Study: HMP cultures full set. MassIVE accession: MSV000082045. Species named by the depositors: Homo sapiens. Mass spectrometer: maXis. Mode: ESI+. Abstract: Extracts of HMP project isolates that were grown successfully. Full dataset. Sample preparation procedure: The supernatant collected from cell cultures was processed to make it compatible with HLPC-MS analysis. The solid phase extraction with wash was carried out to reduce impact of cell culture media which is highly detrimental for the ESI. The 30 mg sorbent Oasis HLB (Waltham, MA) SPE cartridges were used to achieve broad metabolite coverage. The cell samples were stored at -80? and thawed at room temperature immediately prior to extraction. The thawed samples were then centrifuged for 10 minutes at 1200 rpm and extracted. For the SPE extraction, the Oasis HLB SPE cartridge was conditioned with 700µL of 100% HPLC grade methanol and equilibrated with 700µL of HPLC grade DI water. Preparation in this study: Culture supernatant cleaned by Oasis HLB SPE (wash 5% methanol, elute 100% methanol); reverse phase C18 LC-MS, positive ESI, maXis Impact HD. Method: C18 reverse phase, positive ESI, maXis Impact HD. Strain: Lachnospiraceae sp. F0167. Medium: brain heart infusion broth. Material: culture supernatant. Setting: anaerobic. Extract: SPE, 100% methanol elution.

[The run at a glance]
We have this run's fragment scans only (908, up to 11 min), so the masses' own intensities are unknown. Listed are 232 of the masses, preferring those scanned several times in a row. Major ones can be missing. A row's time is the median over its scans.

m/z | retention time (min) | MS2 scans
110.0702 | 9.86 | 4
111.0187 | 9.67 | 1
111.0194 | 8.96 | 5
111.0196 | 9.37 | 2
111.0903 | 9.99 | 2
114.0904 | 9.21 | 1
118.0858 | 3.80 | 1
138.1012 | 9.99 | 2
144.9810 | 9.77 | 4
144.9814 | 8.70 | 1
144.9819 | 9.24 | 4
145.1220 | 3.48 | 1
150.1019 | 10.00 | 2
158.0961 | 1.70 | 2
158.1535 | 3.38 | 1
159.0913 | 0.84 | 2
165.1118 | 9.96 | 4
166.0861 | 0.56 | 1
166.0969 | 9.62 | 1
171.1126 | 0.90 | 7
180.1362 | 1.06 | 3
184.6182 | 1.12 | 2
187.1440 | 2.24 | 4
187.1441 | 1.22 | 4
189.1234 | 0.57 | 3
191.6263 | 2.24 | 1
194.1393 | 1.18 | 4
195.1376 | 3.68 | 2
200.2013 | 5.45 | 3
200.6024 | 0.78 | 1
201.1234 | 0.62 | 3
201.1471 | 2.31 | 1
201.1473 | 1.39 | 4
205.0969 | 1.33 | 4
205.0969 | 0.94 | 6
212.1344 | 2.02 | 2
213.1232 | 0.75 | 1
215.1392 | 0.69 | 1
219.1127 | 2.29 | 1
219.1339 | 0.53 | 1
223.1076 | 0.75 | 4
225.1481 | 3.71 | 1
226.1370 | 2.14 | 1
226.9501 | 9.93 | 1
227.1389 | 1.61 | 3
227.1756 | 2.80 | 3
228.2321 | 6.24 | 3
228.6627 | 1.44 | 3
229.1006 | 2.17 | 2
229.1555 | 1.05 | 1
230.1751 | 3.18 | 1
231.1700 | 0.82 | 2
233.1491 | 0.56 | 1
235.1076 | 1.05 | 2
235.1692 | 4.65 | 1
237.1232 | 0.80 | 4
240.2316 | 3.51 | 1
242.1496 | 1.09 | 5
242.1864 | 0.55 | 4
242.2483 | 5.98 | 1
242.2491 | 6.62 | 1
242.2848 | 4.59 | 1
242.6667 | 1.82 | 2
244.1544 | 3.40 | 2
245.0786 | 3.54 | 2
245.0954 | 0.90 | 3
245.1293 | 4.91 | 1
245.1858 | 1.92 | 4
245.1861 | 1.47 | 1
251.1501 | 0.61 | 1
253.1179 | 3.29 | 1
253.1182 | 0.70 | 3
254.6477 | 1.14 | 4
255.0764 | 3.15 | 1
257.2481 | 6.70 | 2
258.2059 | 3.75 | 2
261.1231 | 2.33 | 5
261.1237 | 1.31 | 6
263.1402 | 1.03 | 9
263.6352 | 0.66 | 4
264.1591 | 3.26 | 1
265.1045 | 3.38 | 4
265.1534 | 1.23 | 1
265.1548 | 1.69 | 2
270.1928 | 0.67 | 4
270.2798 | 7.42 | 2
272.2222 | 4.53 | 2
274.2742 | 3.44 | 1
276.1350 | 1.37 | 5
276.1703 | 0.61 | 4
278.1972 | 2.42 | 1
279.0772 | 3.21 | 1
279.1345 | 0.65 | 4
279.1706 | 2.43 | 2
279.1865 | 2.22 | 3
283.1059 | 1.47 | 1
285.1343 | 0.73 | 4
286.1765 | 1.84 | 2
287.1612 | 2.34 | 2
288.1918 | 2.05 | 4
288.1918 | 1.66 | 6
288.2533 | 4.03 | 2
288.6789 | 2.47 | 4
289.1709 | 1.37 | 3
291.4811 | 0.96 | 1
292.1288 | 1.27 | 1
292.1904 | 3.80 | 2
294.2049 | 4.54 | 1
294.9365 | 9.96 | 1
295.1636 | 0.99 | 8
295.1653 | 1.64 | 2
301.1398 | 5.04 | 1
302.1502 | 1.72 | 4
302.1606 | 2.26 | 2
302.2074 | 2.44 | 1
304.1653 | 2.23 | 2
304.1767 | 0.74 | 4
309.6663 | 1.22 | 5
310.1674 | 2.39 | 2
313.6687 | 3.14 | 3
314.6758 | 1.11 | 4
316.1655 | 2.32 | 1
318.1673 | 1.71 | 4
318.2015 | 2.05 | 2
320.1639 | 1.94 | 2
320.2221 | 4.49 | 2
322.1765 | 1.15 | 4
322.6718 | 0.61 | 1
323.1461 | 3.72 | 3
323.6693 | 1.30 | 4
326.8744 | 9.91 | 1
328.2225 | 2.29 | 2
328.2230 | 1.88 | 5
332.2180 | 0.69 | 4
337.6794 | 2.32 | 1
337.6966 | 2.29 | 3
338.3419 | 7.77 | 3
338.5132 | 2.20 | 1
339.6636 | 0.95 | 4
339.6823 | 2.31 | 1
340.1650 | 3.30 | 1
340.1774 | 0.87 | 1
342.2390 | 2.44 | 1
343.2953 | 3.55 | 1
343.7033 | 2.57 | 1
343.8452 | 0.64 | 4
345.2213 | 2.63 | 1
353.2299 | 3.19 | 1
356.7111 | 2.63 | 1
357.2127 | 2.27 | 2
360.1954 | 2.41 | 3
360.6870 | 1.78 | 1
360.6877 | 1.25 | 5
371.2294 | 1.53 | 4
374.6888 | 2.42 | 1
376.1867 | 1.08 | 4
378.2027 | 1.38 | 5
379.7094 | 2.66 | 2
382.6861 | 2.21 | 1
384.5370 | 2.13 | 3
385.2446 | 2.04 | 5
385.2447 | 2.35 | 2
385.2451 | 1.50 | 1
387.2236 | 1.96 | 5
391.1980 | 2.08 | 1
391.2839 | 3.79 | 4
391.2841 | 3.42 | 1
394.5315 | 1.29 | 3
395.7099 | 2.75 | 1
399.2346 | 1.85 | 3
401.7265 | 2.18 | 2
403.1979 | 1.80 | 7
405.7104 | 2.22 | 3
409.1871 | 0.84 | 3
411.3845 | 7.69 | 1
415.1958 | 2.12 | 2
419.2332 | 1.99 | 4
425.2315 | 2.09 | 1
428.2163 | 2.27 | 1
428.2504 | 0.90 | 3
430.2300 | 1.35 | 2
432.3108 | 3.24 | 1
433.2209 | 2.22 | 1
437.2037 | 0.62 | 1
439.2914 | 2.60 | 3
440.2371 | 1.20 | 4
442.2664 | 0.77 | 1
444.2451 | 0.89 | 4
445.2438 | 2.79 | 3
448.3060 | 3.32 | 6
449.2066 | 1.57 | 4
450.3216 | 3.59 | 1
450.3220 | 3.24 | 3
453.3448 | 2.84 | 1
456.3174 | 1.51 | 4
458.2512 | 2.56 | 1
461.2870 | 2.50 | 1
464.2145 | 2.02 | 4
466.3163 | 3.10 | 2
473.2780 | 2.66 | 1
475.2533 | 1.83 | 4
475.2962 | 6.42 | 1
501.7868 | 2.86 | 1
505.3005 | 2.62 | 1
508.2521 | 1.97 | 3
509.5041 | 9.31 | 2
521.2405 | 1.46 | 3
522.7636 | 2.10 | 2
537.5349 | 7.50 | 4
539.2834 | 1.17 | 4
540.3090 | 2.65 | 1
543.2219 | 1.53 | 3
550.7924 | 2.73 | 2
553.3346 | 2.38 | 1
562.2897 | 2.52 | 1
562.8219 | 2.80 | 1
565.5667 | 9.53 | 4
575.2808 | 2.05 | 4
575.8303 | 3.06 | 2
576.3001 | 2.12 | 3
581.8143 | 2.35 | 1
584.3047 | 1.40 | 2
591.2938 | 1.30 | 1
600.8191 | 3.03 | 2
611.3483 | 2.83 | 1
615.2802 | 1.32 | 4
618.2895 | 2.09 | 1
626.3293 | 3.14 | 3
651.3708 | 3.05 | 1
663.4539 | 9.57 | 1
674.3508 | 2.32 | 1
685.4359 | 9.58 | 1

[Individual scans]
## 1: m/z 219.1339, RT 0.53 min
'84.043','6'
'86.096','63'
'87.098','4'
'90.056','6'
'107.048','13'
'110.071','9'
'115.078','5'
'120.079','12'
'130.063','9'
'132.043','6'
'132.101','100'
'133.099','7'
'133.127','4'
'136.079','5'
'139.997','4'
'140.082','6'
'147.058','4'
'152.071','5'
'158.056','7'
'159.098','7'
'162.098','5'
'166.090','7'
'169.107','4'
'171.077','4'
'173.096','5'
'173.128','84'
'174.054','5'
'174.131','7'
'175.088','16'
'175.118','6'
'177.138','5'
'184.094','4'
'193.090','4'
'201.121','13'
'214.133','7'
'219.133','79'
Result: [M+H]+ of C9H18N2O4; a weak lead is Serylleucine, CC(C)CC(NC(=O)C(N)CO)C(=O)O or something close to it. Confidence 0.56. Class: Carboxylic acids and derivatives.
Peak assignments:
- 219.133 C9H19N2O4+ precursor
- 173.128 C8H17N2O2+ loss of CH2O2
- 152.071 C8H10NO2+
- 132.101 C6H14NO2+ loss of C3H5NO2
- 107.048 C7H7O+
- 86.096 C5H12N+ loss of C4H7NO4
- 84.043 C4H6NO+ loss of C5H13NO3

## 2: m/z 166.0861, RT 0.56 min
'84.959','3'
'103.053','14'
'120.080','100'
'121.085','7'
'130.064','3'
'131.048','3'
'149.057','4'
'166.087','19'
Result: [M+H]+ of C9H11NO2; probably Phenylalanine, NC(Cc1ccccc1)C(=O)O or a near isomer. Confidence 0.73. Class: Carboxylic acids and derivatives.
Possible structures for C9H11NO2 [M+H]+ (probability):
- Phenylalanine, NC(Cc1ccccc1)C(=O)O: 46%
- not listed: 54%

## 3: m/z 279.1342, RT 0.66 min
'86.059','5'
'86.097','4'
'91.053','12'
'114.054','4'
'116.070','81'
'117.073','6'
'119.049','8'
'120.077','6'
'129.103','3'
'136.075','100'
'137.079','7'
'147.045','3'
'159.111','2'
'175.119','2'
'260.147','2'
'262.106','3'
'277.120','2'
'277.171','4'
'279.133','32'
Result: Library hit: tyrosyl-proline; C14H18N2O4; [M+H]+; NC(Cc1ccc(O)cc1)C(=O)N1CCCC1C(=O)O.
Peak assignments:
- 279.133 C14H19N2O4+ precursor
- 262.106 C14H16NO4+ loss of NH3
- 136.075 C8H10NO+ tyrosine immonium
- 119.049 C8H7O+ loss of C6H12N2O3
- 116.070 C5H10NO2+ (*N1CCCC1C(=O)O)
- 114.054 C5H8NO2+ (*N1CCCC1C(=O)O)
- 91.053 C7H7+ benzyl/tropylium
- 86.097 C5H12N+ loss of C9H7NO4

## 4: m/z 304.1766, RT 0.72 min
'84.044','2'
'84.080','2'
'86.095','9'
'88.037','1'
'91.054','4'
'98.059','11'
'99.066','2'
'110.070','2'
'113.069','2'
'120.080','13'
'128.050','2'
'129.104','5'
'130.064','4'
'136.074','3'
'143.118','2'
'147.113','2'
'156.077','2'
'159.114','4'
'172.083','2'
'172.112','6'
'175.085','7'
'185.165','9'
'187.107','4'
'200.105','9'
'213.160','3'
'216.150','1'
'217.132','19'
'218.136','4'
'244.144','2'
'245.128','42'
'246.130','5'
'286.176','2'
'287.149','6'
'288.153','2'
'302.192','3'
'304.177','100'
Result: [M+H]+ of C15H21N5O2; probably N=C(N)NCCCC1NC(=O)C(Cc2ccccc2)NC1=O or a near isomer. Confidence 0.75. Class: Carboxylic acids and derivatives.
Peak assignments:
- 304.177 C15H22N5O2+ precursor
- 287.149 C15H19N4O2+ loss of NH3
- 245.128 C14H17N2O2+ loss of CH5N3
- 217.132 C13H17N2O+ loss of C2H5N3O
- 175.085 C10H11N2O+ loss of C5H11N3O
- 172.112 C12H14N+ loss of C3H8N4O2
- 172.083 C5H10N5O2+ loss of C10H12
- 156.077 C6H10N3O2+ loss of C9H12N2
- 143.118 C7H15N2O+ loss of C8H7N3O
- 136.074 C8H10NO+ loss of C7H12N4O
- 130.064 C9H8N+ loss of C6H14N4O2
- 128.050 C9H6N+ loss of C6H16N4O2
- 110.070 C5H8N3+ loss of C10H14N2O2
- 91.054 C7H7+
- 86.095 C5H12N+
- 84.080 C5H10N+
- 84.044 C4H6NO+

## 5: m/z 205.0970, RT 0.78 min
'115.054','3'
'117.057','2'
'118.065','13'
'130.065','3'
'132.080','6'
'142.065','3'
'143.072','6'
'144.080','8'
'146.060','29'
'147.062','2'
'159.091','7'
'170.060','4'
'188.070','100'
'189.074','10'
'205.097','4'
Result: Tryptophan, C11H12N2O2, [M+H]+, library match (level 2). SMILES NC(Cc1c[nH]c2ccccc12)C(=O)O The isomer O=C(O)CNCc1c[nH]c2ccccc12 fits about as well. Compound class: Organoheterocyclic compounds / Indoles and derivatives.
Peak assignments:
- 205.097 C11H13N2O2+ precursor
- 188.070 C11H10NO2+ loss of NH3
- 170.060 C11H8NO+ loss of H2O + NH3
- 159.091 C10H11N2+ loss of CH2O2
- 146.060 C9H8NO+ loss of C2H5NO
- 144.080 C10H10N+ loss of CH3NO2
- 142.065 C10H8N+ loss of CH5NO2
- 132.080 C9H10N+ loss of C2H3NO2
- 130.065 C9H8N+ loss of C2H5NO2
- 118.065 C8H8N+ loss of C3H5NO2
- 115.054 C9H7+ loss of C2H6N2O2

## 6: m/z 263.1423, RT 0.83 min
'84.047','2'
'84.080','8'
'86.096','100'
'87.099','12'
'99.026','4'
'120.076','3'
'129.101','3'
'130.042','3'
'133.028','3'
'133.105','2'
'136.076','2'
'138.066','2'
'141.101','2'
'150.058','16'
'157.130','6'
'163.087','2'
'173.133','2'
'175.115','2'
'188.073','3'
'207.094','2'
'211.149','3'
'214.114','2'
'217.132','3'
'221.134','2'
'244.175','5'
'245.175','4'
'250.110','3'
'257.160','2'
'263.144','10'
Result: Formula C11H22N2O3S, ion [M+H]+. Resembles H-Ile-Met-OH (CCC(C)C(N)C(=O)NC(CCSC)C(=O)O) but not peak for peak; possibly an isomer. The isomer Leu-met (CSCCC(NC(=O)C(N)CC(C)C)C(=O)O) fits about as well.
Peak assignments:
- 263.144 C11H23N2O3S+ precursor
- 150.058 C5H12NO2S+ loss of C6H11NO
- 133.028 C8H5O2+
- 86.096 C5H12N+ loss of C6H11NO3S
- 84.080 C5H10N+ loss of C6H13NO3S

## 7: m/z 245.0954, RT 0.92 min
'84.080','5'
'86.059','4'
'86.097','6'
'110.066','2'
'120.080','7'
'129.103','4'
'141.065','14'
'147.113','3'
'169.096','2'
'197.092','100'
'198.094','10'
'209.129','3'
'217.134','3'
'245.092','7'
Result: [M+H]+ of C10H16N2O3S; a weak lead is CSCCC1NC(=O)C2CC(O)CN2C1=O or something close to it. Confidence 0.61. Class: Carboxylic acids and derivatives.
Peak assignments:
- 197.092 C9H13N2O3+ loss of CH4S
- 141.065 C6H9N2O2+ loss of C4H8OS
- 86.097 C5H12N+ loss of C5H5NO3S
- 84.080 C5H10N+ loss of C5H7NO3S

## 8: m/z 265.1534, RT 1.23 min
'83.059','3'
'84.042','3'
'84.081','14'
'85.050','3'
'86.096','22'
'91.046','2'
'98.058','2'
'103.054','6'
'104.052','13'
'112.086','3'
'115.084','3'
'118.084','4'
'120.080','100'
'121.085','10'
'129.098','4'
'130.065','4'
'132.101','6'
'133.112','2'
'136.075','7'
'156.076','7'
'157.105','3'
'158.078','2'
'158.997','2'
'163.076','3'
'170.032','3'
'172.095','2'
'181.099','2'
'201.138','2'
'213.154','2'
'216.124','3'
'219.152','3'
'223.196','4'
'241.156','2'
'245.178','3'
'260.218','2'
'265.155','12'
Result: [M+H]+ of C14H20N2O3; probably Phenylalanylvaline, CC(C)C(NC(=O)C(N)Cc1ccccc1)C(=O)O or a near isomer. Confidence 0.86. Class: Carboxylic acids and derivatives.
Peak assignments:
- 265.155 C14H21N2O3+ precursor
- 136.075 C8H10NO+ loss of C6H11NO2
- 132.101 C6H14NO2+ loss of C8H7NO
- 103.054 C8H7+ loss of C6H14N2O3
- 86.096 C5H12N+ loss of C9H9NO3
- 84.081 C5H10N+ loss of C9H11NO3

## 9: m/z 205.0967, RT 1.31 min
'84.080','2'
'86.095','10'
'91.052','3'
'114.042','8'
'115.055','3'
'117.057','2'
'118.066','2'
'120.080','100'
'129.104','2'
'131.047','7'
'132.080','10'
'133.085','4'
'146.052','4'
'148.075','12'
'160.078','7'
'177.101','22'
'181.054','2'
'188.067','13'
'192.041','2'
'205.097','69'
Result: [M+H]+ of C11H12N2O2; a weak lead is O=C1CNC(=O)C(Cc2ccccc2)N1 or something close to it. Confidence 0.55. Class: Carboxylic acids and derivatives.
Peak assignments:
- 205.097 C11H13N2O2+ precursor
- 177.101 C10H13N2O+ loss of CO
- 148.075 C9H10NO+ loss of C2H3NO
- 132.080 C9H10N+ loss of C2H3NO2

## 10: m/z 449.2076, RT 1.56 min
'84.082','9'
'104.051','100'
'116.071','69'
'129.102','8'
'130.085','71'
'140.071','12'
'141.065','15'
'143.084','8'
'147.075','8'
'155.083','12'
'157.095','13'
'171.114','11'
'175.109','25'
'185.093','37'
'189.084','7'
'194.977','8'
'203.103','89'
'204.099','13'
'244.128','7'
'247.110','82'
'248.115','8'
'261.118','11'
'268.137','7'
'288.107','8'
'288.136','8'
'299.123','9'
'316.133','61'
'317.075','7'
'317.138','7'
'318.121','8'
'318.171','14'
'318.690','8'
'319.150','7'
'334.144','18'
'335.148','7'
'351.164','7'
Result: [M+H]+ of C18H32N4O7S; probably CSCCC(NC(=O)C(NC(=O)C(N)C(C)O)C(C)O)C(=O)N1CCCC1C(=O)O or a near isomer. Confidence 0.75. Class: Carboxylic acids and derivatives.
Peak assignments:
- 351.164 C16H23N4O5+
- 319.150 C13H23N2O7+ loss of C5H10N2S
- 299.123 C13H19N2O6+ loss of C5H14N2OS
- 288.136 C12H22N3O3S+ loss of C6H11NO4
- 288.107 C12H18NO7+ loss of C6H15N3S
- 261.118 C9H17N4O5+ loss of C9H16O2S
- 247.110 C10H19N2O3S+
- 244.128 C10H18N3O4+
- 203.103 C8H15N2O4+
- 185.093 C8H13N2O3+
- 175.109 C10H13N3+•
- 143.084 C11H11+
- 141.065 C6H9N2O2+
- 140.071 C7H10NO2+
- 130.085 C6H12NO2+
- 129.102 C6H13N2O+
- 116.071 C5H10NO2+
- 104.051 C4H10NS+
- 84.082 C5H10N+

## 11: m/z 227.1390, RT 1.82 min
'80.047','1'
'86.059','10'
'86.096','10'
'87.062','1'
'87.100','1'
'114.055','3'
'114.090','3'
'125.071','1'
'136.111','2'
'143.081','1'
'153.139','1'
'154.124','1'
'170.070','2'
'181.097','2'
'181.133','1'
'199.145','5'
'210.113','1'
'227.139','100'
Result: Putatively cyclo(L-Leu-L-4-Hyp) (C11H18N2O3, [M+H]+): CC(C)CC1NC(=O)C2CC(O)CN2C1=O Regioisomers cannot be ruled out by MS2. (Organic acids and derivatives > Carboxylic acids and derivatives).
Peak assignments:
- 227.139 C11H19N2O3+ precursor
- 210.113 C11H16NO3+ loss of NH3
- 199.145 C10H19N2O2+ loss of CO
- 181.133 C10H17N2O+ loss of CH2O2
- 153.139 C9H17N2+ loss of C2H2O3
- 143.081 C6H11N2O2+ loss of C5H8O
- 136.111 C9H14N+ loss of C2H5NO3
- 114.090 C6H12NO+ loss of C5H7NO2
- 114.055 C5H8NO2+ loss of C6H11NO
- 86.096 C5H12N+ loss of C6H7NO3
- 86.059 C4H8NO+ loss of C7H11NO2

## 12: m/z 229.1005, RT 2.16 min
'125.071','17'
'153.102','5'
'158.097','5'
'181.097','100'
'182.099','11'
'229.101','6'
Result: [M+H]+ of C10H16N2O2S; a weak lead is cyclo(methionylpropyl), CSCCC1NC(=O)C2CCCN2C1=O or something close to it. Confidence 0.60.
Peak assignments:
- 229.101 C10H17N2O2S+ precursor
- 181.097 C9H13N2O2+ loss of CH4S
- 153.102 C8H13N2O+ loss of C2H4OS
- 125.071 C6H9N2O+ loss of C4H8OS

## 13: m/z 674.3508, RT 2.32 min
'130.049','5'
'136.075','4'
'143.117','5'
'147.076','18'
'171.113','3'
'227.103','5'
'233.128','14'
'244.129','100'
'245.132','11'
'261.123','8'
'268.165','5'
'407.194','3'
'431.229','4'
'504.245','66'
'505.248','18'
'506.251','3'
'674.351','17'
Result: [M+H]+ of C32H47N7O9; a weak lead is CC(N)C(=O)NC(C(=O)N1CCCC1C(=O)NC(Cc1ccc(O)cc1)C(=O)N1CCCC1C(=O)NC(CCC(N)=O)C(=O)O)C(C)C or something close to it. Confidence 0.51.
Peak assignments:
- 674.351 C32H48N7O9+ precursor
- 268.165 C13H22N3O3+
- 261.123 C14H17N2O3+
- 233.128 C13H17N2O2+
- 147.076 C5H11N2O3+
- 143.117 C7H15N2O+
- 136.075 C8H10NO+
- 130.049 C5H8NO3+

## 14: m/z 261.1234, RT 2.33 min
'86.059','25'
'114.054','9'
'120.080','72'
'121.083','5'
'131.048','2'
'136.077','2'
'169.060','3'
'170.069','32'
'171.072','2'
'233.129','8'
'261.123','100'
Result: Formula C14H16N2O3, ion [M+H]+. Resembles cyclo(Phe-4-Hyp) (O=C1NC(Cc2ccccc2)C(=O)N2CC(O)CC12) but not peak for peak; possibly an isomer. Compound class: Carboxylic acids and derivatives.
Peak assignments:
- 261.123 C14H17N2O3+ precursor
- 233.129 C13H17N2O2+ loss of CO
- 170.069 C7H10N2O3+•
- 131.048 C9H7O+ loss of C5H10N2O2
- 114.054 C5H8NO2+ loss of C9H9NO

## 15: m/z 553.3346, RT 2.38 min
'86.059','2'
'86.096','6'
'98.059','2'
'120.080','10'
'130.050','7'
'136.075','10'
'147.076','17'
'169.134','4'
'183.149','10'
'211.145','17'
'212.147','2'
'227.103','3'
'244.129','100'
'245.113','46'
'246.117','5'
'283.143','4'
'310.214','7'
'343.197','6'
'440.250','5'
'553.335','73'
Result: [M+H]+ of C26H44N6O7; a weak lead is CC(C)CC(N)C(=O)N1CCCC1C(=O)NC(C(=O)N1CCCC1C(=O)NC(CCC(N)=O)C(=O)O)C(C)C or something close to it. Confidence 0.58.
Peak assignments:
- 553.335 C26H45N6O7+ precursor
- 343.197 C15H27N4O5+
- 244.129 C10H18N3O4+
- 211.145 C11H19N2O2+
- 183.149 C10H19N2O+
- 169.134 C9H17N2O+
- 147.076 C5H11N2O3+
- 136.075 C8H10NO+
- 130.050 C5H8NO3+
- 86.096 C5H12N+

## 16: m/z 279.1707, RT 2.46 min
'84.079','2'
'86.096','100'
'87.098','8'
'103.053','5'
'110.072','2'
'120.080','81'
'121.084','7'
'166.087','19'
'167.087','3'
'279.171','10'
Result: [M+H]+, C15H22N2O3, CC(C)CC(N)C(=O)NC(Cc1ccccc1)C(=O)O, H-Leu-Phe-OH [level 2] Stereochemistry is not determined. (Organic acids and derivatives / Carboxylic acids and derivatives).
Peak assignments:
- 279.171 C15H23N2O3+ precursor
- 86.096 C5H12N+ loss of C10H11NO3
- 84.079 C5H10N+ loss of C10H13NO3

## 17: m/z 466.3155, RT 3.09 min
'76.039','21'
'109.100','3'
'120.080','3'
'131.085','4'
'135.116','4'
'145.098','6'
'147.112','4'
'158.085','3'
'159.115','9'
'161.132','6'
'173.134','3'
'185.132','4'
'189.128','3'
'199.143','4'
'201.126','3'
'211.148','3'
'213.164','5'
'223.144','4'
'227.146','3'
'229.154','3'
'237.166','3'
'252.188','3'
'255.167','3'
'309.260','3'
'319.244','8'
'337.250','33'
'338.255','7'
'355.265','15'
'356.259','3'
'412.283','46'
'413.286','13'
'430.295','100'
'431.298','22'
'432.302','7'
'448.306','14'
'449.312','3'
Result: Level 3: C26H43NO6 | [M+H]+ | glycohyocholic acid or isomer | O=C(CCC(C)C1CCC2C3C(O)C(O)C4CC(O)CCC4(C)C3CCC12C)NCC(=O)O. Belongs to Lipids and lipid-like molecules / Steroids and steroid derivatives.
Peak assignments:
- 448.306 C26H42NO5+ loss of H2O
- 430.295 C26H40NO4+ loss of 2 H2O
- 412.283 C26H38NO3+ loss of 3 H2O
- 337.250 C24H33O+
- 76.039 C2H6NO2+

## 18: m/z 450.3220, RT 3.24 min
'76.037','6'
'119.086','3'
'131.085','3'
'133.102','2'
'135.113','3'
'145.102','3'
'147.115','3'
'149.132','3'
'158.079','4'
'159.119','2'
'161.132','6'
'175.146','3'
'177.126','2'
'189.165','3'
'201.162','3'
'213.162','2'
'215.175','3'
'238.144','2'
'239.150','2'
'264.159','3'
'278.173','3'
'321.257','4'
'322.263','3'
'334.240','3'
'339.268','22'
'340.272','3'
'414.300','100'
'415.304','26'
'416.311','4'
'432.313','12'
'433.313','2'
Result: Tentative: Glycoursodeoxycholic acid (C26H43NO5, [M+H]+), CC(CCC(=O)NCC(=O)O)C1CCC2C3C(O)CC4CC(O)CCC4(C)C3CCC12C, or a close isomer. Alternative with the same formula: Glycohyodeoxycholic acid (CC(CCC(=O)NCC(=O)O)C1CCC2C3CC(O)C4CC(O)CCC4(C)C3CCC12C). Class: Lipids and lipid-like molecules / Steroids and steroid derivatives.
Peak assignments:
- 414.300 C26H40NO3+ loss of 2 H2O
- 339.268 C24H35O+
- 321.257 C24H33+
- 238.144 C13H20NO3+
- 213.162 C16H21+
- 201.162 C15H21+
- 189.165 C14H21+
- 177.126 C12H17O+
- 175.146 C13H19+
- 161.132 C12H17+
- 158.079 C7H12NO3+
- 147.115 C11H15+

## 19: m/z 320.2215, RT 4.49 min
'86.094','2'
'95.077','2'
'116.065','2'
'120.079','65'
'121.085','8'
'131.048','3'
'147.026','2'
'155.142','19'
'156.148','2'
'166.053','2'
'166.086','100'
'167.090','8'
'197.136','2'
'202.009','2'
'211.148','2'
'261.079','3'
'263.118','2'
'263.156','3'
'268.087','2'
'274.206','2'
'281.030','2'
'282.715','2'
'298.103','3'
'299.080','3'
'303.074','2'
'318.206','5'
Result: [M+H]+ of C19H29NO3. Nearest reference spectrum Phe-C10:0, CCCCCCCCCC(=O)NC(Cc1ccccc1)C(=O)O; the fit is partial, so an isomer is as likely.
Peak assignments:
- 166.086 C9H12NO2+ loss of C10H18O
- 155.142 C10H19O+ loss of C9H11NO2
- 131.048 C9H7O+ loss of C10H23NO2

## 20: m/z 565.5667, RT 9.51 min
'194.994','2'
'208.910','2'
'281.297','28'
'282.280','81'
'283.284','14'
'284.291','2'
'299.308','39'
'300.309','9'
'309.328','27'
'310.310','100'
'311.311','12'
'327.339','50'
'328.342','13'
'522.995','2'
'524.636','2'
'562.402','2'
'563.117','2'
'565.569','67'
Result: [M+H]+ of C36H72N2O2; probably N-[2-(hexadecanoylamino)ethyl]octadecanamide, CCCCCCCCCCCCCCCCCC(=O)NCCNC(=O)CCCCCCCCCCCCCCC or a near isomer. Confidence 0.74. Class: Fatty Acyls. A better scan would help confirm this.
Peak assignments:
- 565.569 C36H73N2O2+ precursor
- 310.310 C20H40NO+
- 309.328 C20H41N2+
- 282.280 C18H36NO+

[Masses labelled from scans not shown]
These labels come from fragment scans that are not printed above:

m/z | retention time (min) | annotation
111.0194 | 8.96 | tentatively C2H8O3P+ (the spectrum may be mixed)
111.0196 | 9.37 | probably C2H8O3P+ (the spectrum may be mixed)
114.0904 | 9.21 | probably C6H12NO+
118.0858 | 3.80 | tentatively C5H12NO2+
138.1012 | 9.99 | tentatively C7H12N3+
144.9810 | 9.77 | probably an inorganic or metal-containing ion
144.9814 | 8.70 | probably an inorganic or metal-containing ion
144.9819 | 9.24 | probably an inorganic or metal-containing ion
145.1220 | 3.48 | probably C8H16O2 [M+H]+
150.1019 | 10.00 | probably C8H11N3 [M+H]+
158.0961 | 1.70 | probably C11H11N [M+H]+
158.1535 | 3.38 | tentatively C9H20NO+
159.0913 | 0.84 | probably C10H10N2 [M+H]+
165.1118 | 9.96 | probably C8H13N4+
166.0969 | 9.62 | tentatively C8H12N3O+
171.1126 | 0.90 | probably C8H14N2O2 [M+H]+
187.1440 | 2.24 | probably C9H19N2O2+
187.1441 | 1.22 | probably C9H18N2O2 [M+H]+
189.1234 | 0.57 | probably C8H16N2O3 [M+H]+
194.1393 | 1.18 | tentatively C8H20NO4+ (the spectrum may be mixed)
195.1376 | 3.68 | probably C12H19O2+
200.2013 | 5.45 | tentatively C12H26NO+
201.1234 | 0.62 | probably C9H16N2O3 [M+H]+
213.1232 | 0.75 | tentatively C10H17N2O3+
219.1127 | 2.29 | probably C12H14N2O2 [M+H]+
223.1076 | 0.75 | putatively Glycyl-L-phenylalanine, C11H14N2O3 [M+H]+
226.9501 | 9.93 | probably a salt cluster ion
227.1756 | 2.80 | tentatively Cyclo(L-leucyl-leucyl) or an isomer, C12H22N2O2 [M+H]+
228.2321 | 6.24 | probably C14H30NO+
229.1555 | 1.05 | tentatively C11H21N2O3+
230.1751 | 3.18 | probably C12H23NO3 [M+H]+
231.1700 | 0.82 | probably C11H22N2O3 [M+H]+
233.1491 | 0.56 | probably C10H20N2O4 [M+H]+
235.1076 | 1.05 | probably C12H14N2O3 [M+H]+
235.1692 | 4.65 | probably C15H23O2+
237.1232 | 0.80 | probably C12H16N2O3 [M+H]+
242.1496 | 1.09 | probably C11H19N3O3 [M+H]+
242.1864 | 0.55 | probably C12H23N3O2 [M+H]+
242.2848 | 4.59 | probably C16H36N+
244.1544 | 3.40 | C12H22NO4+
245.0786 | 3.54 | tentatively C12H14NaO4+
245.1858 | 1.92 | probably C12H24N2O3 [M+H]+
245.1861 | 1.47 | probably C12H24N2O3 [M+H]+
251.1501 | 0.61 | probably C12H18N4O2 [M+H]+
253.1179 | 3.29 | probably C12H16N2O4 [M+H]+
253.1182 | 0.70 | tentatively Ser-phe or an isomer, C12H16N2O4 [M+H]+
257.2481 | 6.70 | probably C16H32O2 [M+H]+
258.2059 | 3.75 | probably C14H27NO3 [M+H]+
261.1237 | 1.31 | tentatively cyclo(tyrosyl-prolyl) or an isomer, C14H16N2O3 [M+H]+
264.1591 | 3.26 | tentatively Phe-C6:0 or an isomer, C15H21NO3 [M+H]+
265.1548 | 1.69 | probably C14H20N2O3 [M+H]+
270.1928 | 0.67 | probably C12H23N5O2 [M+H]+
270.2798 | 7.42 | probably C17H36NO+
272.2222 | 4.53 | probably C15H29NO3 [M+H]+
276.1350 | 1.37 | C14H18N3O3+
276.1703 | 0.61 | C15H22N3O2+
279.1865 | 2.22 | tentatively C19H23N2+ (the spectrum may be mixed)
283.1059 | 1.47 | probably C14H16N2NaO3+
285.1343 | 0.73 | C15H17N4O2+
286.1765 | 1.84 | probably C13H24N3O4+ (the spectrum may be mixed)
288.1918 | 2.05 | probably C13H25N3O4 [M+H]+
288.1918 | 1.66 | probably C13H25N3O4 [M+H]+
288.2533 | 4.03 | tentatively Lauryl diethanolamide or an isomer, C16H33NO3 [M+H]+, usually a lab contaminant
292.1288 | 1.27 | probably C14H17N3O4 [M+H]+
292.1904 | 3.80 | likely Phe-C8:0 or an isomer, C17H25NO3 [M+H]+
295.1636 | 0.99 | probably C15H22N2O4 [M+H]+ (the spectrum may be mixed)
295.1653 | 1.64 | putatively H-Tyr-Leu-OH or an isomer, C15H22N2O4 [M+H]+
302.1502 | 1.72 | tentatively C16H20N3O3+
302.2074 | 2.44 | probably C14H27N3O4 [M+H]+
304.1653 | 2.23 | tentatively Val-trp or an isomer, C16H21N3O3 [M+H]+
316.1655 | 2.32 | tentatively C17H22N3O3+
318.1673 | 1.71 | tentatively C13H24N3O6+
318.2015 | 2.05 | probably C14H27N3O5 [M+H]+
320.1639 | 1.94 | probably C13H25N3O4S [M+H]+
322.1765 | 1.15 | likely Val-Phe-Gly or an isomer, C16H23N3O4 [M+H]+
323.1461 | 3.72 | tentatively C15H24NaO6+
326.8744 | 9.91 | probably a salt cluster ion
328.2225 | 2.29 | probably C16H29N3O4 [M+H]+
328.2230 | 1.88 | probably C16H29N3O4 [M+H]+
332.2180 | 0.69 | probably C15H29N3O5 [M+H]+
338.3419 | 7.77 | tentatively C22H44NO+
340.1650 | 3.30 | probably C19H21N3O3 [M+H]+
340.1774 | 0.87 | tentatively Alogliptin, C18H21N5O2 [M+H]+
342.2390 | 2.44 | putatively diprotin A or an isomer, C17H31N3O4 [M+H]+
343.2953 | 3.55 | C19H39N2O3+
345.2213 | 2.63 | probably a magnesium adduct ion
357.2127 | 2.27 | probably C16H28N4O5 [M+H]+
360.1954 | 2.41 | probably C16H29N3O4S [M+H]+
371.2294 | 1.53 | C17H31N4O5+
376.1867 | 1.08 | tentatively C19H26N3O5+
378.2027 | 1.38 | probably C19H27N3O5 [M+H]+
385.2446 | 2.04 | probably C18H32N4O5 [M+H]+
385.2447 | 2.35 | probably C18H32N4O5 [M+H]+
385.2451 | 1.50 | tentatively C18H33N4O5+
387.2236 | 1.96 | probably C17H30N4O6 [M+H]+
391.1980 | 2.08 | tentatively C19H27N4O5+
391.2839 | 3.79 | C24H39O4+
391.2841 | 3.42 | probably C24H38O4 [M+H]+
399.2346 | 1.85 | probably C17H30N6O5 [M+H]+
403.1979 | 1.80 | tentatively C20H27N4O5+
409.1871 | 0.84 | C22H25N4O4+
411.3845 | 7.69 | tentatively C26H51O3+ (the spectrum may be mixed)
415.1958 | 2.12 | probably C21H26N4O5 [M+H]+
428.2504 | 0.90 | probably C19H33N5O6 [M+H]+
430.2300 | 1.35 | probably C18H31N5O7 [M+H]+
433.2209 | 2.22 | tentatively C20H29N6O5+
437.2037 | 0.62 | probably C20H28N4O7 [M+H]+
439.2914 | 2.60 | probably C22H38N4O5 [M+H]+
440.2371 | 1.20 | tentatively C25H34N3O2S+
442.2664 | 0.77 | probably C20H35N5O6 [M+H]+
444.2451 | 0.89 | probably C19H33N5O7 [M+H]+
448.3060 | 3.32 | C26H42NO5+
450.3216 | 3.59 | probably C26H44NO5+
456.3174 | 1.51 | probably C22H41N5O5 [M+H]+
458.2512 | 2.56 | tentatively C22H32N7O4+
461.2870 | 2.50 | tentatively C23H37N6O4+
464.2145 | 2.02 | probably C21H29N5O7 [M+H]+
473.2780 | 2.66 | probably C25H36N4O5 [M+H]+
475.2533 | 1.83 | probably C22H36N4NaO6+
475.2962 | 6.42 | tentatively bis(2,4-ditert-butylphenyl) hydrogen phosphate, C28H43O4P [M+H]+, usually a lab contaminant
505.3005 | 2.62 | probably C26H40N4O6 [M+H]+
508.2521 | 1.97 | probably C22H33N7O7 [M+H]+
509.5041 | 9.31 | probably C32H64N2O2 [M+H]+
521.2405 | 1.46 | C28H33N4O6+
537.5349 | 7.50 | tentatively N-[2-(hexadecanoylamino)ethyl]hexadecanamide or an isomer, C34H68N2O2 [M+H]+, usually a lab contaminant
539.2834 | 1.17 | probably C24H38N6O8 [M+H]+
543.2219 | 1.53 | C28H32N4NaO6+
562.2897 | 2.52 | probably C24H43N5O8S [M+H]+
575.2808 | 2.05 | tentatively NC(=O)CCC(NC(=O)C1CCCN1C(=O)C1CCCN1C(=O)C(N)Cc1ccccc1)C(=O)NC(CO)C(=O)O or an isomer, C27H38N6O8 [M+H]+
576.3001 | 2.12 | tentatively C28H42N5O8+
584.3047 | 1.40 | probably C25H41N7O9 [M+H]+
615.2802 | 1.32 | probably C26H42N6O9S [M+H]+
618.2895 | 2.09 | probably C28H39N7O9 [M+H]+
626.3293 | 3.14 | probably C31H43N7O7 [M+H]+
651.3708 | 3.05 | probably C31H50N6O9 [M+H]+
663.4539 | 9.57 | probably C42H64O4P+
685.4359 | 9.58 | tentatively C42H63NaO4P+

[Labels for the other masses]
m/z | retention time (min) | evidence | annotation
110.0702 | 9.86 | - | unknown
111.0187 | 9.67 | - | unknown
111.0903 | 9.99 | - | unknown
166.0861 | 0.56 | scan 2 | likely Phenylalanine or an isomer, C9H11NO2 [M+H]+
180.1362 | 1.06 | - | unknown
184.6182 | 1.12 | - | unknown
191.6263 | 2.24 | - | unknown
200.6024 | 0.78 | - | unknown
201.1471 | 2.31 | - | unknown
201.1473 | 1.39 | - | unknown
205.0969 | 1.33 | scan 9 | tentatively O=C1CNC(=O)C(Cc2ccccc2)N1 or an isomer, C11H12N2O2 [M+H]+
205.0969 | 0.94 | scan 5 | putatively Tryptophan or an isomer, C11H12N2O2 [M+H]+
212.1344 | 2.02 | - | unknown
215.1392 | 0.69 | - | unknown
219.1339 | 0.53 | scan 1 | tentatively Serylleucine or an isomer, C9H18N2O4 [M+H]+
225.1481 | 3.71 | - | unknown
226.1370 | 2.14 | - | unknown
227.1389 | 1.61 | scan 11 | putatively cyclo(L-Leu-L-4-Hyp) or an isomer, C11H18N2O3 [M+H]+
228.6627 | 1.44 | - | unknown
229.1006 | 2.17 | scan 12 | tentatively cyclo(methionylpropyl) or an isomer, C10H16N2O2S [M+H]+
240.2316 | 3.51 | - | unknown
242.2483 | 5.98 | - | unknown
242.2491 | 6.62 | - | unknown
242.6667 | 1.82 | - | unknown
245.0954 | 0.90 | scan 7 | tentatively CSCCC1NC(=O)C2CC(O)CN2C1=O or an isomer, C10H16N2O3S [M+H]+
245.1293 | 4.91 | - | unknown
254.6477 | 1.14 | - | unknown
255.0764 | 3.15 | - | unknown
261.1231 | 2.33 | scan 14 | tentatively cyclo(Phe-4-Hyp) or an isomer, C14H16N2O3 [M+H]+
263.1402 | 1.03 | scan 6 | tentatively H-Ile-Met-OH or an isomer, C11H22N2O3S [M+H]+
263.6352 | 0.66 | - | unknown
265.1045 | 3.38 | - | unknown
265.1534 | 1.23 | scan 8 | likely Phenylalanylvaline or an isomer, C14H20N2O3 [M+H]+
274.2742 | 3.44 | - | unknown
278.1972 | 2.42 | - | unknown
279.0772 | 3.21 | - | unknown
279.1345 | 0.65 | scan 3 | putatively tyrosyl-proline, C14H18N2O4 [M+H]+
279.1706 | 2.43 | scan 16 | putatively H-Leu-Phe-OH or an isomer, C15H22N2O3 [M+H]+
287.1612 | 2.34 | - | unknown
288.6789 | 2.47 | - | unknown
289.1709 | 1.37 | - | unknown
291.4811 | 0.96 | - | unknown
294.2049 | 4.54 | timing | probably [M+Na]+ of the molecule that gives 272.2222 (C15H29NO3)
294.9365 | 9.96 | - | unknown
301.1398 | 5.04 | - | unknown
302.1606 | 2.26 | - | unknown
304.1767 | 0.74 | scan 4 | likely N=C(N)NCCCC1NC(=O)C(Cc2ccccc2)NC1=O or an isomer, C15H21N5O2 [M+H]+
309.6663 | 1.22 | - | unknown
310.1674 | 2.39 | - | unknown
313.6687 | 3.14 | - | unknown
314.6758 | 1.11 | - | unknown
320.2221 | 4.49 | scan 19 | tentatively Phe-C10:0 or an isomer, C19H29NO3 [M+H]+
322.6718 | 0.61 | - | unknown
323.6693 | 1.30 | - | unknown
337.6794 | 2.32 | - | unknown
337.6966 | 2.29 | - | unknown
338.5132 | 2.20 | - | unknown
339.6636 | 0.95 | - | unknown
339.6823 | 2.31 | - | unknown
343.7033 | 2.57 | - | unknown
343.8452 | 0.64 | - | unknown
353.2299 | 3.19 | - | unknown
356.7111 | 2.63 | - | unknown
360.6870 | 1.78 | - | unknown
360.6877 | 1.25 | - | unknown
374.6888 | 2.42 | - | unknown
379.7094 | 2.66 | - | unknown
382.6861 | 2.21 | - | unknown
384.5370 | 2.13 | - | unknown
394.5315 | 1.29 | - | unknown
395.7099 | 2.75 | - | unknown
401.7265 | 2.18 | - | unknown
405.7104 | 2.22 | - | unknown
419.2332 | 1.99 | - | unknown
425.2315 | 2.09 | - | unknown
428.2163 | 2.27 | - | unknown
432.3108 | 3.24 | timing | probably [M+H-H2O]+ of the molecule that gives 450.3220 (tentatively Glycoursodeoxycholic acid or an isomer)
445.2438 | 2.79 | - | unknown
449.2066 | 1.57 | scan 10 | likely CSCCC(NC(=O)C(NC(=O)C(N)C(C)O)C(C)O)C(=O)N1CCCC1C(=O)O or an isomer, C18H32N4O7S [M+H]+
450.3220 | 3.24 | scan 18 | tentatively Glycoursodeoxycholic acid or an isomer, C26H43NO5 [M+H]+
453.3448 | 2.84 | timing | probably [2M+H]+ of the molecule that gives 227.1756 (tentatively Cyclo(L-leucyl-leucyl) or an isomer)
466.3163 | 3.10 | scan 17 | tentatively glycohyocholic acid or an isomer, C26H43NO6 [M+H]+
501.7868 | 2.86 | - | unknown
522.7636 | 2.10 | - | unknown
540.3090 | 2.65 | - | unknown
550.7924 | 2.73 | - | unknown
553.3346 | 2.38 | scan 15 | tentatively CC(C)CC(N)C(=O)N1CCCC1C(=O)NC(C(=O)N1CCCC1C(=O)NC(CCC(N)=O)C(=O)O)C(C)C or an isomer, C26H44N6O7 [M+H]+
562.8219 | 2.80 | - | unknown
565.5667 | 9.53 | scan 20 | likely N-[2-(hexadecanoylamino)ethyl]octadecanamide or an isomer, C36H72N2O2 [M+H]+, usually a lab contaminant
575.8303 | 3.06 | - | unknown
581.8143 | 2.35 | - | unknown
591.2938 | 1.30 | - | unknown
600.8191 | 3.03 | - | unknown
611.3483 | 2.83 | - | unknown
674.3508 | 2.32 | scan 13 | tentatively CC(N)C(=O)NC(C(=O)N1CCCC1C(=O)NC(Cc1ccc(O)cc1)C(=O)N1CCCC1C(=O)NC(CCC(N)=O)C(=O)O)C(C)C or an isomer, C32H47N7O9 [M+H]+

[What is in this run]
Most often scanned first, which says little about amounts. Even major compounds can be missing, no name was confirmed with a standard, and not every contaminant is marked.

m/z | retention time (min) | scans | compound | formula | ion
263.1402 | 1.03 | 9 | tentatively H-Ile-Met-OH or an isomer | C11H22N2O3S | [M+H]+
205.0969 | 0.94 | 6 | putatively Tryptophan or an isomer | C11H12N2O2 | [M+H]+
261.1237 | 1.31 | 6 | tentatively cyclo(tyrosyl-prolyl) or an isomer | C14H16N2O3 | [M+H]+
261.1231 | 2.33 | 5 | tentatively cyclo(Phe-4-Hyp) or an isomer | C14H16N2O3 | [M+H]+
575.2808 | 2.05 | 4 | tentatively NC(=O)CCC(NC(=O)C1CCCN1C(=O)C1CCCN1C(=O)C(N)Cc1ccccc1)C(=O)NC(CO)C(=O)O or an isomer | C27H38N6O8 | [M+H]+
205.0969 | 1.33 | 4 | tentatively O=C1CNC(=O)C(Cc2ccccc2)N1 or an isomer | C11H12N2O2 | [M+H]+
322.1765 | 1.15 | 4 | likely Val-Phe-Gly or an isomer | C16H23N3O4 | [M+H]+
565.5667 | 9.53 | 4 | likely N-[2-(hexadecanoylamino)ethyl]octadecanamide or an isomer, usually a lab contaminant | C36H72N2O2 | [M+H]+
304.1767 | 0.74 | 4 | likely N=C(N)NCCCC1NC(=O)C(Cc2ccccc2)NC1=O or an isomer | C15H21N5O2 | [M+H]+
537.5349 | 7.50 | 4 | tentatively N-[2-(hexadecanoylamino)ethyl]hexadecanamide or an isomer, usually a lab contaminant | C34H68N2O2 | [M+H]+
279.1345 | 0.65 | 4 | putatively tyrosyl-proline | C14H18N2O4 | [M+H]+
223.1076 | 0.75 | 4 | putatively Glycyl-L-phenylalanine | C11H14N2O3 | [M+H]+
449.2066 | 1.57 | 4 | likely CSCCC(NC(=O)C(NC(=O)C(N)C(C)O)C(C)O)C(=O)N1CCCC1C(=O)O or an isomer | C18H32N4O7S | [M+H]+
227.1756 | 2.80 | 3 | tentatively Cyclo(L-leucyl-leucyl) or an isomer | C12H22N2O2 | [M+H]+
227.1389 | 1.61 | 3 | putatively cyclo(L-Leu-L-4-Hyp) or an isomer | C11H18N2O3 | [M+H]+
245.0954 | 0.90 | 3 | tentatively CSCCC1NC(=O)C2CC(O)CN2C1=O or an isomer | C10H16N2O3S | [M+H]+
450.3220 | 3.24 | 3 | tentatively Glycoursodeoxycholic acid or an isomer | C26H43NO5 | [M+H]+
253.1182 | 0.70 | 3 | tentatively Ser-phe or an isomer | C12H16N2O4 | [M+H]+
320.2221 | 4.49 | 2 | tentatively Phe-C10:0 or an isomer | C19H29NO3 | [M+H]+
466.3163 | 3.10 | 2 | tentatively glycohyocholic acid or an isomer | C26H43NO6 | [M+H]+
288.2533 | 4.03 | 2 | tentatively Lauryl diethanolamide or an isomer, usually a lab contaminant | C16H33NO3 | [M+H]+
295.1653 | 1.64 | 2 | putatively H-Tyr-Leu-OH or an isomer | C15H22N2O4 | [M+H]+
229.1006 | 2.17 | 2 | tentatively cyclo(methionylpropyl) or an isomer | C10H16N2O2S | [M+H]+
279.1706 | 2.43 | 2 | putatively H-Leu-Phe-OH or an isomer | C15H22N2O3 | [M+H]+
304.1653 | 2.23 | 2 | tentatively Val-trp or an isomer | C16H21N3O3 | [M+H]+
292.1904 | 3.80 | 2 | likely Phe-C8:0 or an isomer | C17H25NO3 | [M+H]+
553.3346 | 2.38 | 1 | tentatively CC(C)CC(N)C(=O)N1CCCC1C(=O)NC(C(=O)N1CCCC1C(=O)NC(CCC(N)=O)C(=O)O)C(C)C or an isomer | C26H44N6O7 | [M+H]+
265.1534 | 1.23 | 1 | likely Phenylalanylvaline or an isomer | C14H20N2O3 | [M+H]+
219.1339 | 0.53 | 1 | tentatively Serylleucine or an isomer | C9H18N2O4 | [M+H]+
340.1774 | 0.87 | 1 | tentatively Alogliptin | C18H21N5O2 | [M+H]+
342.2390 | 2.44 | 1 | putatively diprotin A or an isomer | C17H31N3O4 | [M+H]+
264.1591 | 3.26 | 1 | tentatively Phe-C6:0 or an isomer | C15H21NO3 | [M+H]+
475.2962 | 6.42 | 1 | tentatively bis(2,4-ditert-butylphenyl) hydrogen phosphate, usually a lab contaminant | C28H43O4P | [M+H]+
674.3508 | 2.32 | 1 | tentatively CC(N)C(=O)NC(C(=O)N1CCCC1C(=O)NC(Cc1ccc(O)cc1)C(=O)N1CCCC1C(=O)NC(CCC(N)=O)C(=O)O)C(C)C or an isomer | C32H47N7O9 | [M+H]+
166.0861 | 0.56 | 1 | likely Phenylalanine or an isomer | C9H11NO2 | [M+H]+